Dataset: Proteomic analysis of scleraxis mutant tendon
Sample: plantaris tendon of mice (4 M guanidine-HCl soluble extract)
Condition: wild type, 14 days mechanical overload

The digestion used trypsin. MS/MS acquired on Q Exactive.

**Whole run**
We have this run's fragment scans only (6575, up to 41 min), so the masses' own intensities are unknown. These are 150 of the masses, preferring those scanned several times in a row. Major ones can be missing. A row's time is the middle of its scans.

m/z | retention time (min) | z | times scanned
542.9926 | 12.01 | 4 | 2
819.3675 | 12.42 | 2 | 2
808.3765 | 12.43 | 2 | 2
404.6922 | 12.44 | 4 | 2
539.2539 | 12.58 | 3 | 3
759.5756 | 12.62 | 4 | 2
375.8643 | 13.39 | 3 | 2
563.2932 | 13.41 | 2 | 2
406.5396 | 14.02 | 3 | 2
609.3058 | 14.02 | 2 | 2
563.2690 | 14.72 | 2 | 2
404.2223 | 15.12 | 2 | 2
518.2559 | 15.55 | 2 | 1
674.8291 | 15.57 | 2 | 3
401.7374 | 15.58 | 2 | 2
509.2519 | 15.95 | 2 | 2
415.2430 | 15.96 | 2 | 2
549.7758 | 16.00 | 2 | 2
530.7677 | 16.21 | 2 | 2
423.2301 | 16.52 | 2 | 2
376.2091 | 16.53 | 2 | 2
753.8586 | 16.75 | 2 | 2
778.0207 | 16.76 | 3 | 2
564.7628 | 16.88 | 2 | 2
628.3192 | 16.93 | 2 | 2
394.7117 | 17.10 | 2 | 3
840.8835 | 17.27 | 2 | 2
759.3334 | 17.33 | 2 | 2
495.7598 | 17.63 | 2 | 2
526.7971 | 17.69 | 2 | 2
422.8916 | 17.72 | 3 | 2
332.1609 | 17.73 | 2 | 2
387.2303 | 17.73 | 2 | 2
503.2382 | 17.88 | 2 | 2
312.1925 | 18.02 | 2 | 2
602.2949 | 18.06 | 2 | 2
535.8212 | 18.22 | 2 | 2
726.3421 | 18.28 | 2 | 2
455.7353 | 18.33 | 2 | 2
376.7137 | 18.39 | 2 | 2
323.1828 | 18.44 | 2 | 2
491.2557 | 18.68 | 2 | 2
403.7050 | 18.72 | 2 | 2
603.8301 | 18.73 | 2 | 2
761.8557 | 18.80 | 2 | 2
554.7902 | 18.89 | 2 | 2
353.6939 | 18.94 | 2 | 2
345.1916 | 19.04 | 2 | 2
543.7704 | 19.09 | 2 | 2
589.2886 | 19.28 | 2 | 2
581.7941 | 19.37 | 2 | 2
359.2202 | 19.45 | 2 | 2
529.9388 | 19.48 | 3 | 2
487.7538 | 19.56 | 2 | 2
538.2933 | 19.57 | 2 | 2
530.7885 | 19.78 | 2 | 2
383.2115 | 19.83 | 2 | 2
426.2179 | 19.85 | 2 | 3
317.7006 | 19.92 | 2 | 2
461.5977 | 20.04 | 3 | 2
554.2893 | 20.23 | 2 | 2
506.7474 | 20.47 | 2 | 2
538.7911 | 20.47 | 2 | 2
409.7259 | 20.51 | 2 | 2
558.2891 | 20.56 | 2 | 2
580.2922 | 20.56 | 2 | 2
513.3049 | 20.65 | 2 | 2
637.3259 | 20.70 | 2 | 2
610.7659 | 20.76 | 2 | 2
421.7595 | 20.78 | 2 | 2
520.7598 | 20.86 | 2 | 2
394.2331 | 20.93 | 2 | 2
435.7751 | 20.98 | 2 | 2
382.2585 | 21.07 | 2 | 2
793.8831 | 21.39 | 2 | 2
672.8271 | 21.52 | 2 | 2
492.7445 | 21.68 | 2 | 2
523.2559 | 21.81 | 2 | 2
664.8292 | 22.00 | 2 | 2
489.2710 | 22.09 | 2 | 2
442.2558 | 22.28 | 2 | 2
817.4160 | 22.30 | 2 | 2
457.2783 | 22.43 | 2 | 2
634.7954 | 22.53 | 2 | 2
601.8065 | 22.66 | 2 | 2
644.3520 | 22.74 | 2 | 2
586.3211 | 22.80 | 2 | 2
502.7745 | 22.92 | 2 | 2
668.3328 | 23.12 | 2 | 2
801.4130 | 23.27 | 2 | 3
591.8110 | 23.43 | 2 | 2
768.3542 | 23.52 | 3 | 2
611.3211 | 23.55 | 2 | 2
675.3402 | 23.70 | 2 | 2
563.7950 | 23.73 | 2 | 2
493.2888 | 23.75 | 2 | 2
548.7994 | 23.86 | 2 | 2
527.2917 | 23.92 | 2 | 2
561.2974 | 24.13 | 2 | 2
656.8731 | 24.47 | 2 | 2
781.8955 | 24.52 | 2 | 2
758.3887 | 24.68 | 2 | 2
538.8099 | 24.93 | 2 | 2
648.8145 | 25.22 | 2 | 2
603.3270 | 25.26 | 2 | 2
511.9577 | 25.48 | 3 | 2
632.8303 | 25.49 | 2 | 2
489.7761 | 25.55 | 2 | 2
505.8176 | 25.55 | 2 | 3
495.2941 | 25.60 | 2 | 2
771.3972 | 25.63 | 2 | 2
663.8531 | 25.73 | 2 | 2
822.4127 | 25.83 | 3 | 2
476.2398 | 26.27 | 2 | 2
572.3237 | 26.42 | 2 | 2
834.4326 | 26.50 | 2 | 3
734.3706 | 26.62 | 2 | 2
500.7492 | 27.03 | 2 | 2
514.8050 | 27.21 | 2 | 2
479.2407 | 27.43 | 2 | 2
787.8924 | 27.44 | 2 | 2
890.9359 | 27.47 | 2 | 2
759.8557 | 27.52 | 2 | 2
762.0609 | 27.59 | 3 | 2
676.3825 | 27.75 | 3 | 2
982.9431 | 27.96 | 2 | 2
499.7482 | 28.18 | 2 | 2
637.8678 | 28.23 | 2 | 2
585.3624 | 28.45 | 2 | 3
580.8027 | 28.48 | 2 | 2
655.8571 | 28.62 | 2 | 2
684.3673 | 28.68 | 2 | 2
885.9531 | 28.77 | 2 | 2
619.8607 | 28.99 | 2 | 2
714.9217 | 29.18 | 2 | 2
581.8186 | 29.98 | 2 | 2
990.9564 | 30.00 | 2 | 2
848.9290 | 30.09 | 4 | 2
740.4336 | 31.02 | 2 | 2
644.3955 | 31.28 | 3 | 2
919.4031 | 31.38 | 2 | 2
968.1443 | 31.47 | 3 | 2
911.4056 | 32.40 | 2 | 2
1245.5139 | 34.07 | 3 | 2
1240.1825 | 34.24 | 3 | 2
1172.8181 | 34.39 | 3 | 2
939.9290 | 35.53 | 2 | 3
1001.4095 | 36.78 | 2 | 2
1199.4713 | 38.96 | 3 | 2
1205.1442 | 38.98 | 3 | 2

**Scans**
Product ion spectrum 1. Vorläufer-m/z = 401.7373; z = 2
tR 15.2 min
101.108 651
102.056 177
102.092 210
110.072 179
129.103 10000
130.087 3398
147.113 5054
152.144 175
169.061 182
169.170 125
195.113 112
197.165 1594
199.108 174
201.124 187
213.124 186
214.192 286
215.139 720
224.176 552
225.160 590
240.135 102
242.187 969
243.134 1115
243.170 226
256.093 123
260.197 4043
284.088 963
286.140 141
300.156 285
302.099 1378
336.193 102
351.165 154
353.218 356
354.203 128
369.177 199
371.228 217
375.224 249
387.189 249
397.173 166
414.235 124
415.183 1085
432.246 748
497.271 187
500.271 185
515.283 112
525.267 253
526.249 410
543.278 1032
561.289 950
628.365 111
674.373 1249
Peak labels: 101.108: a1, 102.056: imm(E), 129.103: y1-18, 130.087: y1-17, 147.113: y1, 214.192: a2, 215.139: LE-28 internal, 224.176: b2-18, 225.160: b2-17, 242.187: b2, 243.134: LE internal, 243.170: y2-17, 260.197: y2, 284.088: EGD-18 internal, 286.140: GDL internal, 300.156: LEG internal, 302.099: EGD internal, 353.218: b3-18, 354.203: b3-17, 371.228: b3, 375.224: y3, 414.235: y4-18, 415.183: LEGD internal, 432.246: y4, 515.283: a5, 525.267: b5-18, 526.249: b5-17, 543.278: b5, 561.289: y5, 674.373: y6
Best match: KLEGDLK
Estimated confidence: 0.50
Alternatives: KLEGDIK 0.50

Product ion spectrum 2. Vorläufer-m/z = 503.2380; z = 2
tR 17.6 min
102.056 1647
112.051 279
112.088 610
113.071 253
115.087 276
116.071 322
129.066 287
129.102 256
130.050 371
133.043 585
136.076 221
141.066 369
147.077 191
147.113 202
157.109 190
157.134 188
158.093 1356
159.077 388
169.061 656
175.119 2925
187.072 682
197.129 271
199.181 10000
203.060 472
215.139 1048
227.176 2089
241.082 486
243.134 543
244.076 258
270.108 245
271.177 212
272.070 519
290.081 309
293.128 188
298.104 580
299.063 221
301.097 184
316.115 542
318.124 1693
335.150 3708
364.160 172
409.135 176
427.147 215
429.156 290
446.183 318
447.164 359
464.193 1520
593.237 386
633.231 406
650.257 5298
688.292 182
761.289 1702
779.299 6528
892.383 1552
Peak labels: 102.056: imm(E), 112.088: imm(R-17), 133.043: imm(C(cam)), 157.109: y1-18, 158.093: y1-17, 159.077: EG-28 internal, 169.061: EG-18 internal, 175.119: y1, 187.072: EG internal, 199.181: a2, 215.139: LE-28 internal, 227.176: b2, 243.134: LE internal, 272.070: EC(+57.02)-18 internal, 290.081: EC(+57.02) internal, 298.104: EGE-18 internal, 316.115: EGE internal, 318.124: y2-17, 335.150: y2, 446.183: y3-18, 447.164: y3-17, 464.193: y3, 593.237: y4, 633.231: y5-17, 650.257: y5, 761.289: y6-18, 779.299: y6, 892.383: y7
Best match: LLEGEEC(+57.02)R
Estimated confidence: 0.99

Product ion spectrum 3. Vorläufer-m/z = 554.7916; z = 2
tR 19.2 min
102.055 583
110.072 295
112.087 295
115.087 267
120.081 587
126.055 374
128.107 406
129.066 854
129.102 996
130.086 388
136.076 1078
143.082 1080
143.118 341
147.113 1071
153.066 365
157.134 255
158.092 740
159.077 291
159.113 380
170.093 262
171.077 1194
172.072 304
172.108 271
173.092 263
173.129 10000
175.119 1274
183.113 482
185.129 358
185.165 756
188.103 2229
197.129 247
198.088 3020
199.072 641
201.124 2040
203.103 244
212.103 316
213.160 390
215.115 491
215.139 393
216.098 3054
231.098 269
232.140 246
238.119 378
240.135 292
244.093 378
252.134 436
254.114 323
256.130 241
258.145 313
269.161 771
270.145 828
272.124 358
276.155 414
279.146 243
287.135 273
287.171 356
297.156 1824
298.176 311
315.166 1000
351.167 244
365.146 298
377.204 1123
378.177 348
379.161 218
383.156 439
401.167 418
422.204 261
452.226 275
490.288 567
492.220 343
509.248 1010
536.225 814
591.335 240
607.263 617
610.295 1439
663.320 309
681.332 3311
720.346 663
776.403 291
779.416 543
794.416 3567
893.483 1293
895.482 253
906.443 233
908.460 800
Peak labels: 112.087: imm(R-17), 136.076: imm(Y), 157.134: IA-28 internal, 158.092: y1-17, 159.077: TG internal, 173.092: AT internal, 173.129: TV-28 internal, 175.119: y1, 183.113: TV-18 internal, 185.129: IA internal, 185.165: VI-28 internal, 188.103: a2, 198.088: b2-18, 199.072: b2-17, 201.124: TV internal, 213.160: VI internal, 215.115: y2-17, 216.098: b2, 232.140: y2, 287.135: ATGG internal, 287.171: a3, 297.156: b3-18, 315.166: b3, 378.177: y3-17, 379.161: TGGY internal, 452.226: y4, 492.220: y5-17, 509.248: y5, 610.295: y6, 663.320: y7-18, 681.332: y7, 776.403: y8-18, 794.416: y8, 893.483: y9
Best match: NTVIATGGYGR
Estimated confidence: 0.99

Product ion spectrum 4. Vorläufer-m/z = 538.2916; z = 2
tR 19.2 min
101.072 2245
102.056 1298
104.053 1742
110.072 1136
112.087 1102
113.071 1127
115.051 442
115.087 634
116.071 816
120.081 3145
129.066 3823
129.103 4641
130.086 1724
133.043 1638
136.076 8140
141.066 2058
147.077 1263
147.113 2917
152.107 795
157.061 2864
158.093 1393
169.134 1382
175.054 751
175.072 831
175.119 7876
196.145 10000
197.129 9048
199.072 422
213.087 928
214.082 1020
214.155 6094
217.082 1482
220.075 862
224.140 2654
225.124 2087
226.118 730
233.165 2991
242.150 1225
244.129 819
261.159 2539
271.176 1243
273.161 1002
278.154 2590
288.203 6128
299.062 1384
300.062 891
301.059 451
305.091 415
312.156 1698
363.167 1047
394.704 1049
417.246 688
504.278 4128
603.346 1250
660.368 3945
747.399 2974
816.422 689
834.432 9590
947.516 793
Peak labels: 101.072: a1, 102.056: imm(E), 112.087: imm(R-17), 147.077: SS-28 internal, 157.061: SS-18 internal, 158.093: y1-17, 175.072: SS internal, 175.119: y1, 199.072: SE-18 internal, 214.155: a2, 217.082: SE internal, 224.140: b2-18, 225.124: b2-17, 226.118: SGV-18 internal, 242.150: b2, 244.129: SGV internal, 271.176: y2-17, 288.203: y2, 312.156: b3-17, 417.246: y3, 504.278: y4, 603.346: y5, 660.368: y6, 747.399: y7, 816.422: y8-18, 834.432: y8, 947.516: y9
Best match: QLSSGVSEIR
Estimated confidence: 0.99

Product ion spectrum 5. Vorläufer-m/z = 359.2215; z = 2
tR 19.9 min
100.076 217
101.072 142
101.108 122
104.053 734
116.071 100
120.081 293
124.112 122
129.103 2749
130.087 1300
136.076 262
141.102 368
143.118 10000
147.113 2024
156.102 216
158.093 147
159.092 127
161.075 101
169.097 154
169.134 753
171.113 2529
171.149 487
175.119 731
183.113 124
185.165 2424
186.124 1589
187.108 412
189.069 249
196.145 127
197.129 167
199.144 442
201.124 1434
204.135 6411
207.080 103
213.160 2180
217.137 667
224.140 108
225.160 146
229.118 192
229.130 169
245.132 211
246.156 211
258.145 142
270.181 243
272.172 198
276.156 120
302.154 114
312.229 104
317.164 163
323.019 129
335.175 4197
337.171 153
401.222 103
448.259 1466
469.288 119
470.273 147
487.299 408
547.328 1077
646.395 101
Peak labels: 101.108: imm(K), 104.053: imm(M), 129.103: y1-18, 130.087: y1-17, 143.118: a2, 147.113: y1, 161.075: MG-28 internal, 171.113: b2, 171.149: VV-28 internal, 185.165: VL-28 internal, 186.124: y2-18, 187.108: y2-17, 189.069: MG internal, 199.144: VV internal, 204.135: y2, 213.160: VL internal, 217.137: LM-28 internal, 245.132: LM internal, 270.181: b3, 302.154: LMG internal, 312.229: VVL internal, 317.164: y3-18, 335.175: y3, 401.222: VLMG internal, 448.259: y4, 547.328: y5, 646.395: y6
Best match: AVVLMGK
Estimated confidence: 0.99

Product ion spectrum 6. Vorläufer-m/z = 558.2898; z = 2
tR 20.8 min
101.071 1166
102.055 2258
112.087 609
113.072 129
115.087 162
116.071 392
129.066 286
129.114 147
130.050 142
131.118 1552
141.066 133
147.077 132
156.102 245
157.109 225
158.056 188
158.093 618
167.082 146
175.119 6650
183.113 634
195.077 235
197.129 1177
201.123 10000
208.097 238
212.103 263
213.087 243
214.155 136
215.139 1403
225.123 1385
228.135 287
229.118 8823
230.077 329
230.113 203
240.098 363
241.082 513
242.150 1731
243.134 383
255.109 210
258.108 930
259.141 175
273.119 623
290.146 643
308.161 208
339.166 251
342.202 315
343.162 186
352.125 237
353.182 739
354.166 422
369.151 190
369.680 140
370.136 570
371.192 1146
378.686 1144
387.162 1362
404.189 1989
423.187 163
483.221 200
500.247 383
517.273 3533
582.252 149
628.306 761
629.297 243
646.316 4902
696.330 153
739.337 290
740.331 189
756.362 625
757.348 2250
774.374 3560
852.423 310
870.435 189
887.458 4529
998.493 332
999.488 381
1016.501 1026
Peak labels: 101.071: imm(Q), 102.055: imm(E), 112.087: imm(R-17), 129.114: imm(R), 157.109: y1-18, 158.093: y1-17, 175.119: y1, 201.123: a2, 214.155: LQ-28 internal, 215.139: EL-28 internal, 225.123: EL-18 internal, 228.135: LN internal, 229.118: b2, 230.077: ND internal, 230.113: QE-28 internal, 240.098: QE-18 internal, 242.150: LQ internal, 243.134: EL internal, 258.108: QE internal, 259.141: y4(2+), 273.119: y2-17, 290.146: y2, 342.202: b3, 343.162: LND internal, 353.182: ELQ-18 internal, 371.192: ELQ internal, 378.686: y6-18(2+), 387.162: y3-17, 404.189: y3, 500.247: y4-17, 517.273: y4, 628.306: y5-18, 646.316: y5, 756.362: y6-18, 757.348: y6-17, 774.374: y6, 870.435: y7-17, 887.458: y7, 998.493: y8-18, 999.488: y8-18 M+1, 1016.501: y8
Best match: VELQELNDR
Estimated confidence: 0.99

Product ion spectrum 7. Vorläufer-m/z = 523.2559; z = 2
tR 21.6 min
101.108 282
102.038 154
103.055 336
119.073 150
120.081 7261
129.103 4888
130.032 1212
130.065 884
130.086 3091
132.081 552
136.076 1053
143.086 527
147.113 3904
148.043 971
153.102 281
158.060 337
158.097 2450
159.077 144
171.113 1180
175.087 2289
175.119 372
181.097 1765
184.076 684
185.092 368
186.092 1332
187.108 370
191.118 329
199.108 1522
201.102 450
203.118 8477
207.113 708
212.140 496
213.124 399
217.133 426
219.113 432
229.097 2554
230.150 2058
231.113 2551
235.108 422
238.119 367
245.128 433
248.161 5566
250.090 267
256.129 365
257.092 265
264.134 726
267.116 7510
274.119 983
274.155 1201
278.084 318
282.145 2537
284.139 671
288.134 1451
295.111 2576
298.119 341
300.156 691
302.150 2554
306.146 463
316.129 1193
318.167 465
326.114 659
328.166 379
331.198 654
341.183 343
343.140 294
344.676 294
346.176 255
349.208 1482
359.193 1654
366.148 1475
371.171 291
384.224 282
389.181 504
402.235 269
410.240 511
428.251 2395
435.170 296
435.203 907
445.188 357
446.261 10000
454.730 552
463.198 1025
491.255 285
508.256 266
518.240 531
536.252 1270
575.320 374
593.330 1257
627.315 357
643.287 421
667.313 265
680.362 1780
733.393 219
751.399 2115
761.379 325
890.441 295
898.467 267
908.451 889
Peak labels: 101.108: imm(K), 120.081: imm(F), 129.103: y1-18, 130.086: y1-17, 147.113: y1, 159.077: AS internal, 171.113: PT-28 internal, 181.097: PT-18 internal, 191.118: FA-28 internal, 199.108: PT internal, 207.113: SF-28 internal, 217.133: FP-28 internal, 219.113: FA internal, 230.150: y2-18, 231.113: b2-64, 235.108: SF internal, 245.128: FP internal, 248.161: y2, 267.116: a2, 282.145: PTT-18 internal, 288.134: FAS-18 internal, 295.111: b2, 300.156: PTT internal, 302.150: b3-64, 306.146: FAS internal, 328.166: FPT-18 internal, 331.198: y3-18, 346.176: FPT internal, 349.208: y3, 366.148: b3, 389.181: b4-64, 428.251: y4-18, 435.170: b4-18, 446.261: y4, 491.255: parent-64(2+), 536.252: b5-64, 575.320: y5-18, 593.330: y5, 680.362: y6, 733.393: y7-18, 751.399: y7, 898.467: y8
Best match: M(+15.99)FASFPTTK
Estimated confidence: 0.99

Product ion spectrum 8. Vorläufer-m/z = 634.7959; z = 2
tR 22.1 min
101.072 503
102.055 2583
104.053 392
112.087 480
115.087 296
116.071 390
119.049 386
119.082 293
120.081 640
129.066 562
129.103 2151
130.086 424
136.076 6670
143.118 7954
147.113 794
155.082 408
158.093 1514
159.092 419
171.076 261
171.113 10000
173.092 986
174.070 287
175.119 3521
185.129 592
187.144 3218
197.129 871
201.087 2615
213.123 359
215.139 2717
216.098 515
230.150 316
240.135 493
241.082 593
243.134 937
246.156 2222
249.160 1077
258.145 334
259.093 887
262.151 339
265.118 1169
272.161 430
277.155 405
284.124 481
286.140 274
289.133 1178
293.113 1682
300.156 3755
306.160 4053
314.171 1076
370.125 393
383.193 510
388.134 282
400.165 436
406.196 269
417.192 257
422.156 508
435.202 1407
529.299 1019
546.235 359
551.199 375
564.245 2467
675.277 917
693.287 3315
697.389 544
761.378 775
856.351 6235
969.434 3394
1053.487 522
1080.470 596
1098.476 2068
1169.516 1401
Peak labels: 102.055: imm(E), 104.053: imm(M), 112.087: imm(R-17), 136.076: imm(Y), 143.118: a2, 158.093: y1-17, 171.113: b2, 173.092: AE-28 internal, 175.119: y1, 201.087: AE internal, 215.139: EL-28 internal, 241.082: EE-18 internal, 243.134: EL internal, 249.160: LY-28 internal, 259.093: EE internal, 265.118: YE-28 internal, 272.161: a3, 277.155: LY internal, 289.133: y2-17, 293.113: YE internal, 300.156: b3, 306.160: y2, 314.171: AEL internal, 370.125: EEE-18 internal, 388.134: EEE internal, 406.196: ELY internal, 417.192: y3-18, 422.156: YEE internal, 435.202: y3, 546.235: y4-18, 551.199: YEEE internal, 564.245: y4, 675.277: y5-18, 693.287: y5, 856.351: y6, 969.434: y7, 1080.470: y8-18, 1098.476: y8, 1169.516: y9
Best match: VAELYEEEMR
Estimated confidence: 0.99

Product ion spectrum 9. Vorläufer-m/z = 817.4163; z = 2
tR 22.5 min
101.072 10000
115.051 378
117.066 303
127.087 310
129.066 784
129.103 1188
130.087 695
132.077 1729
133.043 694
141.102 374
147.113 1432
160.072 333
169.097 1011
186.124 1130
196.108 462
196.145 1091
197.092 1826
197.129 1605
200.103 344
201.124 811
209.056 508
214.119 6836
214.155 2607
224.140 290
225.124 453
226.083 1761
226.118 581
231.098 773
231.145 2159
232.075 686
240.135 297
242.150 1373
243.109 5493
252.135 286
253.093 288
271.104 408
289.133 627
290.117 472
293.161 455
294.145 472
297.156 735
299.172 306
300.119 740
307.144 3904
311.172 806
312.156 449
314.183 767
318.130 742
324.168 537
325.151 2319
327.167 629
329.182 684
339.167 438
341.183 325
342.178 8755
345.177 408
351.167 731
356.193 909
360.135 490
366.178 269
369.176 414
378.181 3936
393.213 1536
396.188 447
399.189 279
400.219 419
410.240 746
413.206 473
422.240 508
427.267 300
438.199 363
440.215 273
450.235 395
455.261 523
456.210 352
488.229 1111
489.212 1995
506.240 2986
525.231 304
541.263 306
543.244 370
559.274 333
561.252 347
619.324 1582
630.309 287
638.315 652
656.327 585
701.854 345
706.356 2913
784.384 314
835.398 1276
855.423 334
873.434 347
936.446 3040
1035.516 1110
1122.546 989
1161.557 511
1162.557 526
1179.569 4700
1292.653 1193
Peak labels: 101.072: imm(Q), 129.103: y1-18, 130.087: y1-17, 133.043: imm(C(cam)), 147.113: y1, 186.124: a2, 196.108: b2-18, 197.092: b2-17, 200.103: QA internal, 201.124: VT internal, 214.119: b2, 214.155: QI-28 internal, 231.098: TE internal, 232.075: AC(+57.02) internal, 242.150: QI internal, 243.109: NQ internal, 289.133: y2-18, 290.117: y2-17, 299.172: QIG internal, 300.119: TES-18 internal, 307.144: y2, 311.172: SLQ-18 internal, 314.183: a3, 318.130: TES internal, 324.168: b3-18, 325.151: b3-17, 329.182: SLQ internal, 342.178: b3, 345.177: GSVT internal, 356.193: NQI internal, 360.135: QAC(+57.02) internal, 378.181: y3, 400.219: SLQA internal, 427.267: a4, 455.261: b4, 488.229: y4-18, 489.212: y4-17, 506.240: y4, 619.324: y5, 638.315: y12-17(2+), 701.854: y13-18(2+), 706.356: y6, 835.398: y7, 936.446: y8, 1035.516: y9, 1122.546: y10, 1161.557: y11-18, 1162.557: y11-18 M+1, 1179.569: y11, 1292.653: y12
Best match: VNQIGSVTESLQAC(+57.02)K
Estimated confidence: 0.50
Alternatives: VNQIGSVTESIQAC(+57.02)K 0.50

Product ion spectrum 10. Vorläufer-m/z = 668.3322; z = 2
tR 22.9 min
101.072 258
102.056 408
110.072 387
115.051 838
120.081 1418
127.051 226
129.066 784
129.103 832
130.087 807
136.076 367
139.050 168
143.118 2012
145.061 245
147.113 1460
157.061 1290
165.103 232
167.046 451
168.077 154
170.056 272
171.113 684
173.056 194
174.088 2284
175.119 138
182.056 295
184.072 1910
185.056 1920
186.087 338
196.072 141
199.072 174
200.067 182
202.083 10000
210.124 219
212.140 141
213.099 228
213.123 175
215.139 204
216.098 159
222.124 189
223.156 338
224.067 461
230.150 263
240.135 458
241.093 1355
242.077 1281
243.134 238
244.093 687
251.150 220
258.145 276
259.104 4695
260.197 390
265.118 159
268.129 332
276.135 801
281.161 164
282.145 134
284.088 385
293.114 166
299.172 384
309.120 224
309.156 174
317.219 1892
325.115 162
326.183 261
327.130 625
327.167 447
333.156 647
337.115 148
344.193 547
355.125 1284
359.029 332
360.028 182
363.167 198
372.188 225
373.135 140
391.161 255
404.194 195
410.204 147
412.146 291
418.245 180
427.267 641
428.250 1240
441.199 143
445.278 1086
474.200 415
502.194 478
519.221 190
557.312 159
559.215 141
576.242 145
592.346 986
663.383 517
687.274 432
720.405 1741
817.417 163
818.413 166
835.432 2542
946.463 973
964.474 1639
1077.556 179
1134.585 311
Peak labels: 101.072: imm(Q), 102.056: imm(E), 120.081: imm(F), 127.051: SG-18 internal, 129.066: GA internal, 129.103: y1-18, 130.087: y1-17, 143.118: GI-28 internal, 145.061: SG internal, 147.113: y1, 171.113: GI internal, 173.056: N(+0.98)G internal, 174.088: a2, 184.072: b2-18, 185.056: b2-17, 186.087: QG internal, 202.083: b2, 215.139: IE-28 internal, 240.135: SGI-18 internal, 241.093: b3-18, 242.077: b3-17, 243.134: IE internal, 244.093: N(+0.98)GA internal, 258.145: SGI internal, 259.104: b3, 260.197: y2, 276.135: FQ internal, 299.172: QGL internal, 317.219: y3, 333.156: FQG internal, 344.193: a4, 372.188: b4, 373.135: EN(+0.98)GA internal, 391.161: N(+0.98)GAF internal, 404.194: GAFQ internal, 427.267: y4-18, 428.250: y4-17, 445.278: y4, 592.346: y5, 663.383: y6, 720.405: y7, 818.413: y8-17, 835.432: y8, 946.463: y9-18, 964.474: y9, 1077.556: y10, 1134.585: y11
Best match: NSGIEN(+0.98)GAFQGLK
Estimated confidence: 0.99

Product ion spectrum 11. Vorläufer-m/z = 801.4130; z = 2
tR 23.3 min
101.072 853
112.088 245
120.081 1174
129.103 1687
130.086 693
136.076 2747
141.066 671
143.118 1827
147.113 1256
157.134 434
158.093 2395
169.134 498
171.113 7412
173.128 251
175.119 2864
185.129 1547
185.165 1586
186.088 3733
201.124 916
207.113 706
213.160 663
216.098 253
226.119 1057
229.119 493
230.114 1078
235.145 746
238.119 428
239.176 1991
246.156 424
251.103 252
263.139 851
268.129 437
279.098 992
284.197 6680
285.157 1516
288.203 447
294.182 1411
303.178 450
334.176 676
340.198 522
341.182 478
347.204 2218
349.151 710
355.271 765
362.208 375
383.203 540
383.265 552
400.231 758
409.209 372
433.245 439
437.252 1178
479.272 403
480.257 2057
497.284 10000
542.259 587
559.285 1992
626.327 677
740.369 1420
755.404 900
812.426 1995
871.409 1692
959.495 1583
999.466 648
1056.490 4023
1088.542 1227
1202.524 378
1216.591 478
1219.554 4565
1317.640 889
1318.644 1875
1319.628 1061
Peak labels: 101.072: imm(Q), 112.088: imm(R-17), 136.076: imm(Y), 143.118: a2, 157.134: AL-28 internal, 158.093: y1-17, 171.113: b2, 175.119: y1, 185.129: AL internal, 185.165: LV-28 internal, 186.088: GQ internal, 213.160: LV internal, 226.119: PGA internal, 235.145: VY-28 internal, 246.156: y2, 263.139: VY internal, 284.197: b3, 303.178: y3, 349.151: YGQ internal, 355.271: a4, 383.203: y4-17, 383.265: b4, 400.231: y4, 433.245: LVYG internal, 480.257: y5-17, 497.284: y5, 626.327: y6, 740.369: y7, 871.409: y8, 999.466: y9, 1056.490: y10, 1202.524: y11-17, 1219.554: y11
Best match: VALVYGQMNEPPGAR
Estimated confidence: 0.99

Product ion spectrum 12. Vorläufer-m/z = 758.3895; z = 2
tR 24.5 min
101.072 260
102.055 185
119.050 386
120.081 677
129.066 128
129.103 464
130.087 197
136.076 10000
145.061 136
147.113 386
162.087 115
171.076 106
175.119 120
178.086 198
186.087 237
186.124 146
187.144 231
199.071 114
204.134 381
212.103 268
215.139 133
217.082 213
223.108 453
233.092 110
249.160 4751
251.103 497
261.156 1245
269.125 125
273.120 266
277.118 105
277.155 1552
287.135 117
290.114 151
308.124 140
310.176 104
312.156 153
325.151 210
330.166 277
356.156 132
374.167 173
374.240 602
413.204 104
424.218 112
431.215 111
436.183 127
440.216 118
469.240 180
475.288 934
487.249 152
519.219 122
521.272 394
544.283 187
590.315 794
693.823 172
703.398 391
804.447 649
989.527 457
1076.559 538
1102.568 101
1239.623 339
Peak labels: 101.072: imm(Q), 129.103: y1-18, 130.087: y1-17, 136.076: imm(Y), 145.061: SG internal, 147.113: y1, 186.087: GQ internal, 186.124: y2-18, 187.144: TL-28 internal, 199.071: DT-18 internal, 204.134: y2, 215.139: TL internal, 217.082: DT internal, 223.108: YS-28 internal, 233.092: YS-18 internal, 249.160: a2, 251.103: YS internal, 261.156: y3, 269.125: GQT-18 internal, 273.120: SGQ internal, 277.155: b2, 287.135: GQT internal, 290.114: YSG-18 internal, 308.124: YSG internal, 312.156: TLD-18 internal, 330.166: TLD internal, 374.167: SGQT internal, 374.240: y4, 431.215: TLDT internal, 436.183: YSGQ internal, 440.216: b3, 475.288: y5, 590.315: y6, 703.398: y7, 804.447: y8, 989.527: y10, 1076.559: y11, 1239.623: y12
Best match: YLYSGQTLDTLGGK
Estimated confidence: 0.99

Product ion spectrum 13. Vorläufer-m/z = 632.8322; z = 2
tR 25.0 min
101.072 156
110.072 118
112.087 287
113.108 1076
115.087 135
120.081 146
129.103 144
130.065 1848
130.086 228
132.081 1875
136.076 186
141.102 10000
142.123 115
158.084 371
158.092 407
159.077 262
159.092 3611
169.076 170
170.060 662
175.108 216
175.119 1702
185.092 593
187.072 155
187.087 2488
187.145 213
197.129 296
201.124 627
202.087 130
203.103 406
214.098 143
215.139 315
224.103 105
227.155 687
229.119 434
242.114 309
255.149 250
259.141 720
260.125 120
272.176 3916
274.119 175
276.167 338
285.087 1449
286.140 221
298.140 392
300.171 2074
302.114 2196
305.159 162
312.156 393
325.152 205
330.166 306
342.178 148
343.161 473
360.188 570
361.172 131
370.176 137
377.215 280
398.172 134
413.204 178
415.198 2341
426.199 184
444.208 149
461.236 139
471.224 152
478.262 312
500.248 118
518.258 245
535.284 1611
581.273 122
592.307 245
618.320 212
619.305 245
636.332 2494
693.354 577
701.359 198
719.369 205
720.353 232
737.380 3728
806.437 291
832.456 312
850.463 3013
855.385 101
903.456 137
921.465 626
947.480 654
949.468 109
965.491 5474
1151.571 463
Peak labels: 112.087: imm(R-17), 158.092: y1-17, 159.077: TG internal, 159.092: imm(W), 175.108: TT-28 internal, 175.119: y1, 185.092: TT-18 internal, 187.145: LT-28 internal, 197.129: LT-18 internal, 201.124: DL-28 internal, 203.103: TT internal, 215.139: LT internal, 229.119: DL internal, 242.114: TTG-18 internal, 259.141: y2-17, 260.125: TTG internal, 272.176: a2, 274.119: WD-28 internal, 276.167: y2, 300.171: b2, 302.114: WD internal, 312.156: DLT-18 internal, 330.166: DLT internal, 360.188: y3-17, 361.172: TTGT internal, 377.215: y3, 415.198: b3, 461.236: y4-17, 478.262: y4, 518.258: y5-17, 535.284: y5, 618.320: y6-18, 619.305: y6-17, 636.332: y6, 719.369: y7-18, 720.353: y7-17, 737.380: y7, 832.456: y8-18, 850.463: y8, 947.480: y9-18, 965.491: y9, 1151.571: y10
Best match: LWDLTTGTTTR
Estimated confidence: 0.99

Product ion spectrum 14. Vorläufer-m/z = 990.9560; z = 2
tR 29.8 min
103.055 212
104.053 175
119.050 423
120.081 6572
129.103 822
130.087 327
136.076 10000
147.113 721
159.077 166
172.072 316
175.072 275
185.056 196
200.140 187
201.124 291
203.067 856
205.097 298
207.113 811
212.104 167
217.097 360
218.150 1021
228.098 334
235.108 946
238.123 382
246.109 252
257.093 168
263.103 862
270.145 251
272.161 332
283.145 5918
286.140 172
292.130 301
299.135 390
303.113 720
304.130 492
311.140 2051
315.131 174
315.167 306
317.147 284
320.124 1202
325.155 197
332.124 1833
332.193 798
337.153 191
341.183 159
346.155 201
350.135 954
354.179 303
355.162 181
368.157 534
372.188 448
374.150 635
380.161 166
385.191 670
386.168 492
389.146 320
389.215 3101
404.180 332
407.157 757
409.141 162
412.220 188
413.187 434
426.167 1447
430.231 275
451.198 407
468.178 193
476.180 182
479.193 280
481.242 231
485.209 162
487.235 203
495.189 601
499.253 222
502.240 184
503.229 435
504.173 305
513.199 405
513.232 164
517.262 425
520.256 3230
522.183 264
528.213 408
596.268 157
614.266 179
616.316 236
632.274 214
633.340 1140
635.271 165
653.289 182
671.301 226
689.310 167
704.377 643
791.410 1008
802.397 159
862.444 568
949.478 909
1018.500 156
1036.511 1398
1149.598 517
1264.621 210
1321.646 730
Peak labels: 104.053: imm(M), 120.081: imm(F), 129.103: y1-18, 130.087: y1-17, 136.076: imm(Y), 147.113: y1, 159.077: SA internal, 172.072: GN internal, 175.072: SS internal, 185.056: DS-18 internal, 200.140: y2-18, 201.124: y2-17, 203.067: DS internal, 205.097: FG internal, 207.113: SF-28 internal, 217.097: SF-18 internal, 218.150: y2, 228.098: SSA-18 internal, 235.108: SF internal, 246.109: SSA internal, 263.103: FD internal, 272.161: SAI internal, 283.145: a2, 286.140: GDL internal, 292.130: SFG internal, 303.113: MGN internal, 311.140: b2, 315.167: y3-17, 317.147: SASA internal, 320.124: FGD internal, 332.124: FDS-18 internal, 332.193: y3, 350.135: FDS internal, 372.188: y4-17, 374.150: MGNA internal, 389.215: y4, 407.157: DSFG internal, 426.167: b3, 495.189: b4-18, 503.229: y5-17, 513.199: b4, 520.256: y5, 616.316: y6-17, 633.340: y6, 704.377: y7, 791.410: y8, 862.444: y9, 949.478: y10, 1018.500: y11-18, 1036.511: y11, 1149.598: y12, 1264.621: y13, 1321.646: y14
Best match: YFDSFGDLSSASAIMGNAK
Estimated confidence: 0.99

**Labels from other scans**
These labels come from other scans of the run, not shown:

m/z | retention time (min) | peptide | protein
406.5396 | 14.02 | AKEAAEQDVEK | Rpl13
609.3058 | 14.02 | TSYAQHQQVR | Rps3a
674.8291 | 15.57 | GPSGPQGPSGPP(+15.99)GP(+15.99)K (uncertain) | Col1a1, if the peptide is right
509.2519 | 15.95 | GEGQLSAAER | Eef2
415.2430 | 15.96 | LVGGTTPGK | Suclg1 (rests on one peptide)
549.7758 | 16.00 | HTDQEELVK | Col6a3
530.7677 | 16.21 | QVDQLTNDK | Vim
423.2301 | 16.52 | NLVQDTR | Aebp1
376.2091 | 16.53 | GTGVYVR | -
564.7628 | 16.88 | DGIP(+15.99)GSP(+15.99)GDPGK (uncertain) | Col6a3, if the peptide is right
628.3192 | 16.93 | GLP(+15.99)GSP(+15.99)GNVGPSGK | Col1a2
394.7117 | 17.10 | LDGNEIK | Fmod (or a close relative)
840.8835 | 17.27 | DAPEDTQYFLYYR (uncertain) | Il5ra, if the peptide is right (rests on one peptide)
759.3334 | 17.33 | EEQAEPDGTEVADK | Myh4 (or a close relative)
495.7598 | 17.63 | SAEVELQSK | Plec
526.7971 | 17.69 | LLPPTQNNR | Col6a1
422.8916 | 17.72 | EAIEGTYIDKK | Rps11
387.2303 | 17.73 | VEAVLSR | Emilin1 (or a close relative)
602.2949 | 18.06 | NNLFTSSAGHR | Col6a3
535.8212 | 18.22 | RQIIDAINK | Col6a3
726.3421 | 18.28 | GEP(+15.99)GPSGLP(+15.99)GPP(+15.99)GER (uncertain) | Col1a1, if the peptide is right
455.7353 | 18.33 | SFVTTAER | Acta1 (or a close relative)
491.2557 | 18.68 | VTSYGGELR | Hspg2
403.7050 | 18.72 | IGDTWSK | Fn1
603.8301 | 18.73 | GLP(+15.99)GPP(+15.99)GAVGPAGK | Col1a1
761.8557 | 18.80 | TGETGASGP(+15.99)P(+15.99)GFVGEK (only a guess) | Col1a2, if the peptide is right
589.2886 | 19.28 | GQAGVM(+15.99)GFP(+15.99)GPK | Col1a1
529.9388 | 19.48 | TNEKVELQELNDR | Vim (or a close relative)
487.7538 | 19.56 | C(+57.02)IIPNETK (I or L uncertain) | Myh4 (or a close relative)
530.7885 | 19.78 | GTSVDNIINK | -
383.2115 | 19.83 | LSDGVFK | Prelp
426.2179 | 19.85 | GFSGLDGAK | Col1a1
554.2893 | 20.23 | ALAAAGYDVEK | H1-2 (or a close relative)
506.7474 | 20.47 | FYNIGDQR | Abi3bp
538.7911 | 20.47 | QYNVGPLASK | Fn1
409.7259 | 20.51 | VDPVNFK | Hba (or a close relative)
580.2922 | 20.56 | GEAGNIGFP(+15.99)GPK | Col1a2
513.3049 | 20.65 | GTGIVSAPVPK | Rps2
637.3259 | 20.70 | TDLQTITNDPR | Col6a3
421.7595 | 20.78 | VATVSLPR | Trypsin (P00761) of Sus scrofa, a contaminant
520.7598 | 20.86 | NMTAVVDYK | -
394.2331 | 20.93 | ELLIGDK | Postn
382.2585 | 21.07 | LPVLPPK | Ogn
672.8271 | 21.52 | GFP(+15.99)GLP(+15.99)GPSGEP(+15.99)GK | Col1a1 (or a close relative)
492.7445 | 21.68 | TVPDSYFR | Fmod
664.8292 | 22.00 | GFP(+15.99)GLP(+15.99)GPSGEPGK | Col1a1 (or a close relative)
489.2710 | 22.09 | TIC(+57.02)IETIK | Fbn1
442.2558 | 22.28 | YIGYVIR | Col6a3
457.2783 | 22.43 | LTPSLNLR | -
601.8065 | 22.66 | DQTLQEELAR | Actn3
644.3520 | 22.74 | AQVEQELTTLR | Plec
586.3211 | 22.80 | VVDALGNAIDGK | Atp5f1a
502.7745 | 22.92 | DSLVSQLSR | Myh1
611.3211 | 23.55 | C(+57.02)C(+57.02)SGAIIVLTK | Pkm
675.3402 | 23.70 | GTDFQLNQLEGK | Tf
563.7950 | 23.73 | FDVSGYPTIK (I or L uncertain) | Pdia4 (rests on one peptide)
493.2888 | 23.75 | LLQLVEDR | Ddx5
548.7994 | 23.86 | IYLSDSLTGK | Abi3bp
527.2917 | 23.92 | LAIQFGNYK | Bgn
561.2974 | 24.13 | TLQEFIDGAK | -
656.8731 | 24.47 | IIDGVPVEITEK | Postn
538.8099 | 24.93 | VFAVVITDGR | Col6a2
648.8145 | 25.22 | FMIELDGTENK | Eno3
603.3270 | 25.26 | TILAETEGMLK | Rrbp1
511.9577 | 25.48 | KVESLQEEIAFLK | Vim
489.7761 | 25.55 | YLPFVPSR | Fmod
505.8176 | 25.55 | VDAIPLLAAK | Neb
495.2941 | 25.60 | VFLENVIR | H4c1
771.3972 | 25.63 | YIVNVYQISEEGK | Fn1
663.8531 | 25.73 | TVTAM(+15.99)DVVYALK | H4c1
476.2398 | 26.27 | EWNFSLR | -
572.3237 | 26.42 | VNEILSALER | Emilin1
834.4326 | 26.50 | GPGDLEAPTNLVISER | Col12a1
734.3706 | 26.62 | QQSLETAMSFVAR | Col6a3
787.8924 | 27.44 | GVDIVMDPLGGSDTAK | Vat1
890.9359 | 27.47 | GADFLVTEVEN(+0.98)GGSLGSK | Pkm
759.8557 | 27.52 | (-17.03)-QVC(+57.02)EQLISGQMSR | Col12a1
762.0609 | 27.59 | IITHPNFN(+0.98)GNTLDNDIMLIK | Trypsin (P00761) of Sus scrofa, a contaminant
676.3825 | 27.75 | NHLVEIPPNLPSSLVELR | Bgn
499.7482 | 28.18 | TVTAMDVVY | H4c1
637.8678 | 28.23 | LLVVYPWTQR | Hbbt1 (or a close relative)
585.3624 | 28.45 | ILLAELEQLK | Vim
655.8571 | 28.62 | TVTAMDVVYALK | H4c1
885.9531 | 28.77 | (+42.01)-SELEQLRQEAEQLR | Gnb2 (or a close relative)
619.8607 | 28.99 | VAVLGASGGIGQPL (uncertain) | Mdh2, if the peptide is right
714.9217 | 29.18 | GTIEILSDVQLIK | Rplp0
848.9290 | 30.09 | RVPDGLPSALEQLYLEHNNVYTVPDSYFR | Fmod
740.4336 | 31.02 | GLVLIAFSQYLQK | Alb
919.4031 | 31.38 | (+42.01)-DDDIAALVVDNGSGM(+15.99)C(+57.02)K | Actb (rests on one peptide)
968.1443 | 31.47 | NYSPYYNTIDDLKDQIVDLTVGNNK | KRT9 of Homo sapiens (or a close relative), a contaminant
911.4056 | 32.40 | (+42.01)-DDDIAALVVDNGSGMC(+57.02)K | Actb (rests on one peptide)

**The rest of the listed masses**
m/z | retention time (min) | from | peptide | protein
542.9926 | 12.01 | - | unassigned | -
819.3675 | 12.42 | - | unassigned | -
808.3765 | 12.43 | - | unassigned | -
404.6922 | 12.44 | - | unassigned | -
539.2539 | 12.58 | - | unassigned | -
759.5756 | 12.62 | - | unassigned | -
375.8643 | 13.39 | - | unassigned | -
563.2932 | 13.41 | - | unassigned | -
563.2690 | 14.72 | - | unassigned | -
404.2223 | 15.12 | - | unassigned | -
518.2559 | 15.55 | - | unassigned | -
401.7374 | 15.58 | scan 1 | KLEGDLK (I or L uncertain) | Myh4 (or a close relative)
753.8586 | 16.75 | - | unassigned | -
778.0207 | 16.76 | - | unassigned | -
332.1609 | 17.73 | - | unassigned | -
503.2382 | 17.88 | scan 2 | LLEGEEC(+57.02)R | KRT2 of Homo sapiens (or a close relative), a contaminant
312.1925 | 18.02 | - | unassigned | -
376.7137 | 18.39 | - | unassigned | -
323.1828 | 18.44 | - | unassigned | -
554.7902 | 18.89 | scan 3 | NTVIATGGYGR | Sdha
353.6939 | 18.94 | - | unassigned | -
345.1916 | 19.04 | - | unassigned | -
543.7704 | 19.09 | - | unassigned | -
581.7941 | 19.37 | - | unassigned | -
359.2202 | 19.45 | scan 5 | AVVLMGK | Rplp0
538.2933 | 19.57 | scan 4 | QLSSGVSEIR | Hspb1
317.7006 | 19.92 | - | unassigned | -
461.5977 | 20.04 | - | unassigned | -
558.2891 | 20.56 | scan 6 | VELQELNDR | Vim (or a close relative)
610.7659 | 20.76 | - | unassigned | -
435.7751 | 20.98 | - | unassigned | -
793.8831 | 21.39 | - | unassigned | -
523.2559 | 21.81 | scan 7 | M(+15.99)FASFPTTK | Hba (or a close relative)
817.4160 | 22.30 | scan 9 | VNQIGSVTESLQAC(+57.02)K (I or L uncertain) | Eno1 (or a close relative)
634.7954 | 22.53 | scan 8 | VAELYEEEMR | Des
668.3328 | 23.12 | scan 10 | NSGIEN(+0.98)GAFQGLK | Dcn
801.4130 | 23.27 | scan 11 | VALVYGQMNEPPGAR | Atp5f1b
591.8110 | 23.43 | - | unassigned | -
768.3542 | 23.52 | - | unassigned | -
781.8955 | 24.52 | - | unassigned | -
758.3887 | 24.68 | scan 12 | YLYSGQTLDTLGGK | Tgfbi
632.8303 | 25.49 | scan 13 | LWDLTTGTTTR | Rack1
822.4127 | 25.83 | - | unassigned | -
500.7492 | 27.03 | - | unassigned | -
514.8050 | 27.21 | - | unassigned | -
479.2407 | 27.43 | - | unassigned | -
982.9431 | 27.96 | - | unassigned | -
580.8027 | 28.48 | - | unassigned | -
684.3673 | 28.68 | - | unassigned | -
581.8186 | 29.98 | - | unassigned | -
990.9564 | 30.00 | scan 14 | YFDSFGDLSSASAIMGNAK | Hbbt1
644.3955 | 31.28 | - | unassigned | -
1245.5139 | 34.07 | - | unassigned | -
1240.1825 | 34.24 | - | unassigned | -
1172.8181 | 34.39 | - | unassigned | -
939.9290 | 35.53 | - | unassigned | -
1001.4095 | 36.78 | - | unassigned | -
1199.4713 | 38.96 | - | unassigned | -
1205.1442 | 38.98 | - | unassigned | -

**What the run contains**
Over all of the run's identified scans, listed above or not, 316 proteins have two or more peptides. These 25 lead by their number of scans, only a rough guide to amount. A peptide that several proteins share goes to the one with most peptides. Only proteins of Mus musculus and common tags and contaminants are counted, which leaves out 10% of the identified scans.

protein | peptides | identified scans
Myosin-4 (Myh4, Q5SX39) | 106 | 147
Fibronectin (Fn1, P11276) | 81 | 128
Collagen alpha-3(VI) chain (Col6a3, E9PWQ3) | 90 | 122
Collagen alpha-1(XII) chain (Col12a1, Q60847) | 90 | 112
Vimentin (Vim, P20152) | 46 | 72
Myosin-9 (Myh9, Q8VDD5) | 63 | 68
Albumin (ALB, P02769, Bos taurus), a common contaminant | 43 | 63
Prelamin-A/C (Lmna, P48678) | 45 | 62
Tenascin (Tnc, Q80YX1) | 51 | 61
Collagen alpha-1(I) chain (Col1a1, P11087) | 38 | 61
Periostin (Postn, Q62009) | 35 | 57
Collagen alpha-2(I) chain (Col1a2, Q01149) | 40 | 55
Actin, cytoplasmic 2 (Actg1, P63260) | 24 | 51
Plectin (Plec, Q9QXS1) | 47 | 49
Fibrillin-1 (Fbn1, Q61554) | 44 | 47
Titin (Ttn, A2ASS6) | 43 | 44
Myosin-1 (Myh1, Q5SX40) | 34 | 43
Thrombospondin-4 (Thbs4, Q9Z1T2) | 19 | 34
Keratin, type I cytoskeletal 10 (KRT10, P13645, Homo sapiens), a common contaminant | 25 | 33
Collagen alpha-2(VI) chain (Col6a2, Q02788) | 24 | 33
Pyruvate kinase PKM (Pkm, P52480) | 25 | 30
Collagen alpha-1(VI) chain (Col6a1, Q04857) | 22 | 30
Basement membrane-specific heparan sulfate proteoglycan core protein (Hspg2, Q05793) | 28 | 29
Albumin (Alb, P07724) | 24 | 29
Filamin-A (Flna, Q8BTM8) | 27 | 28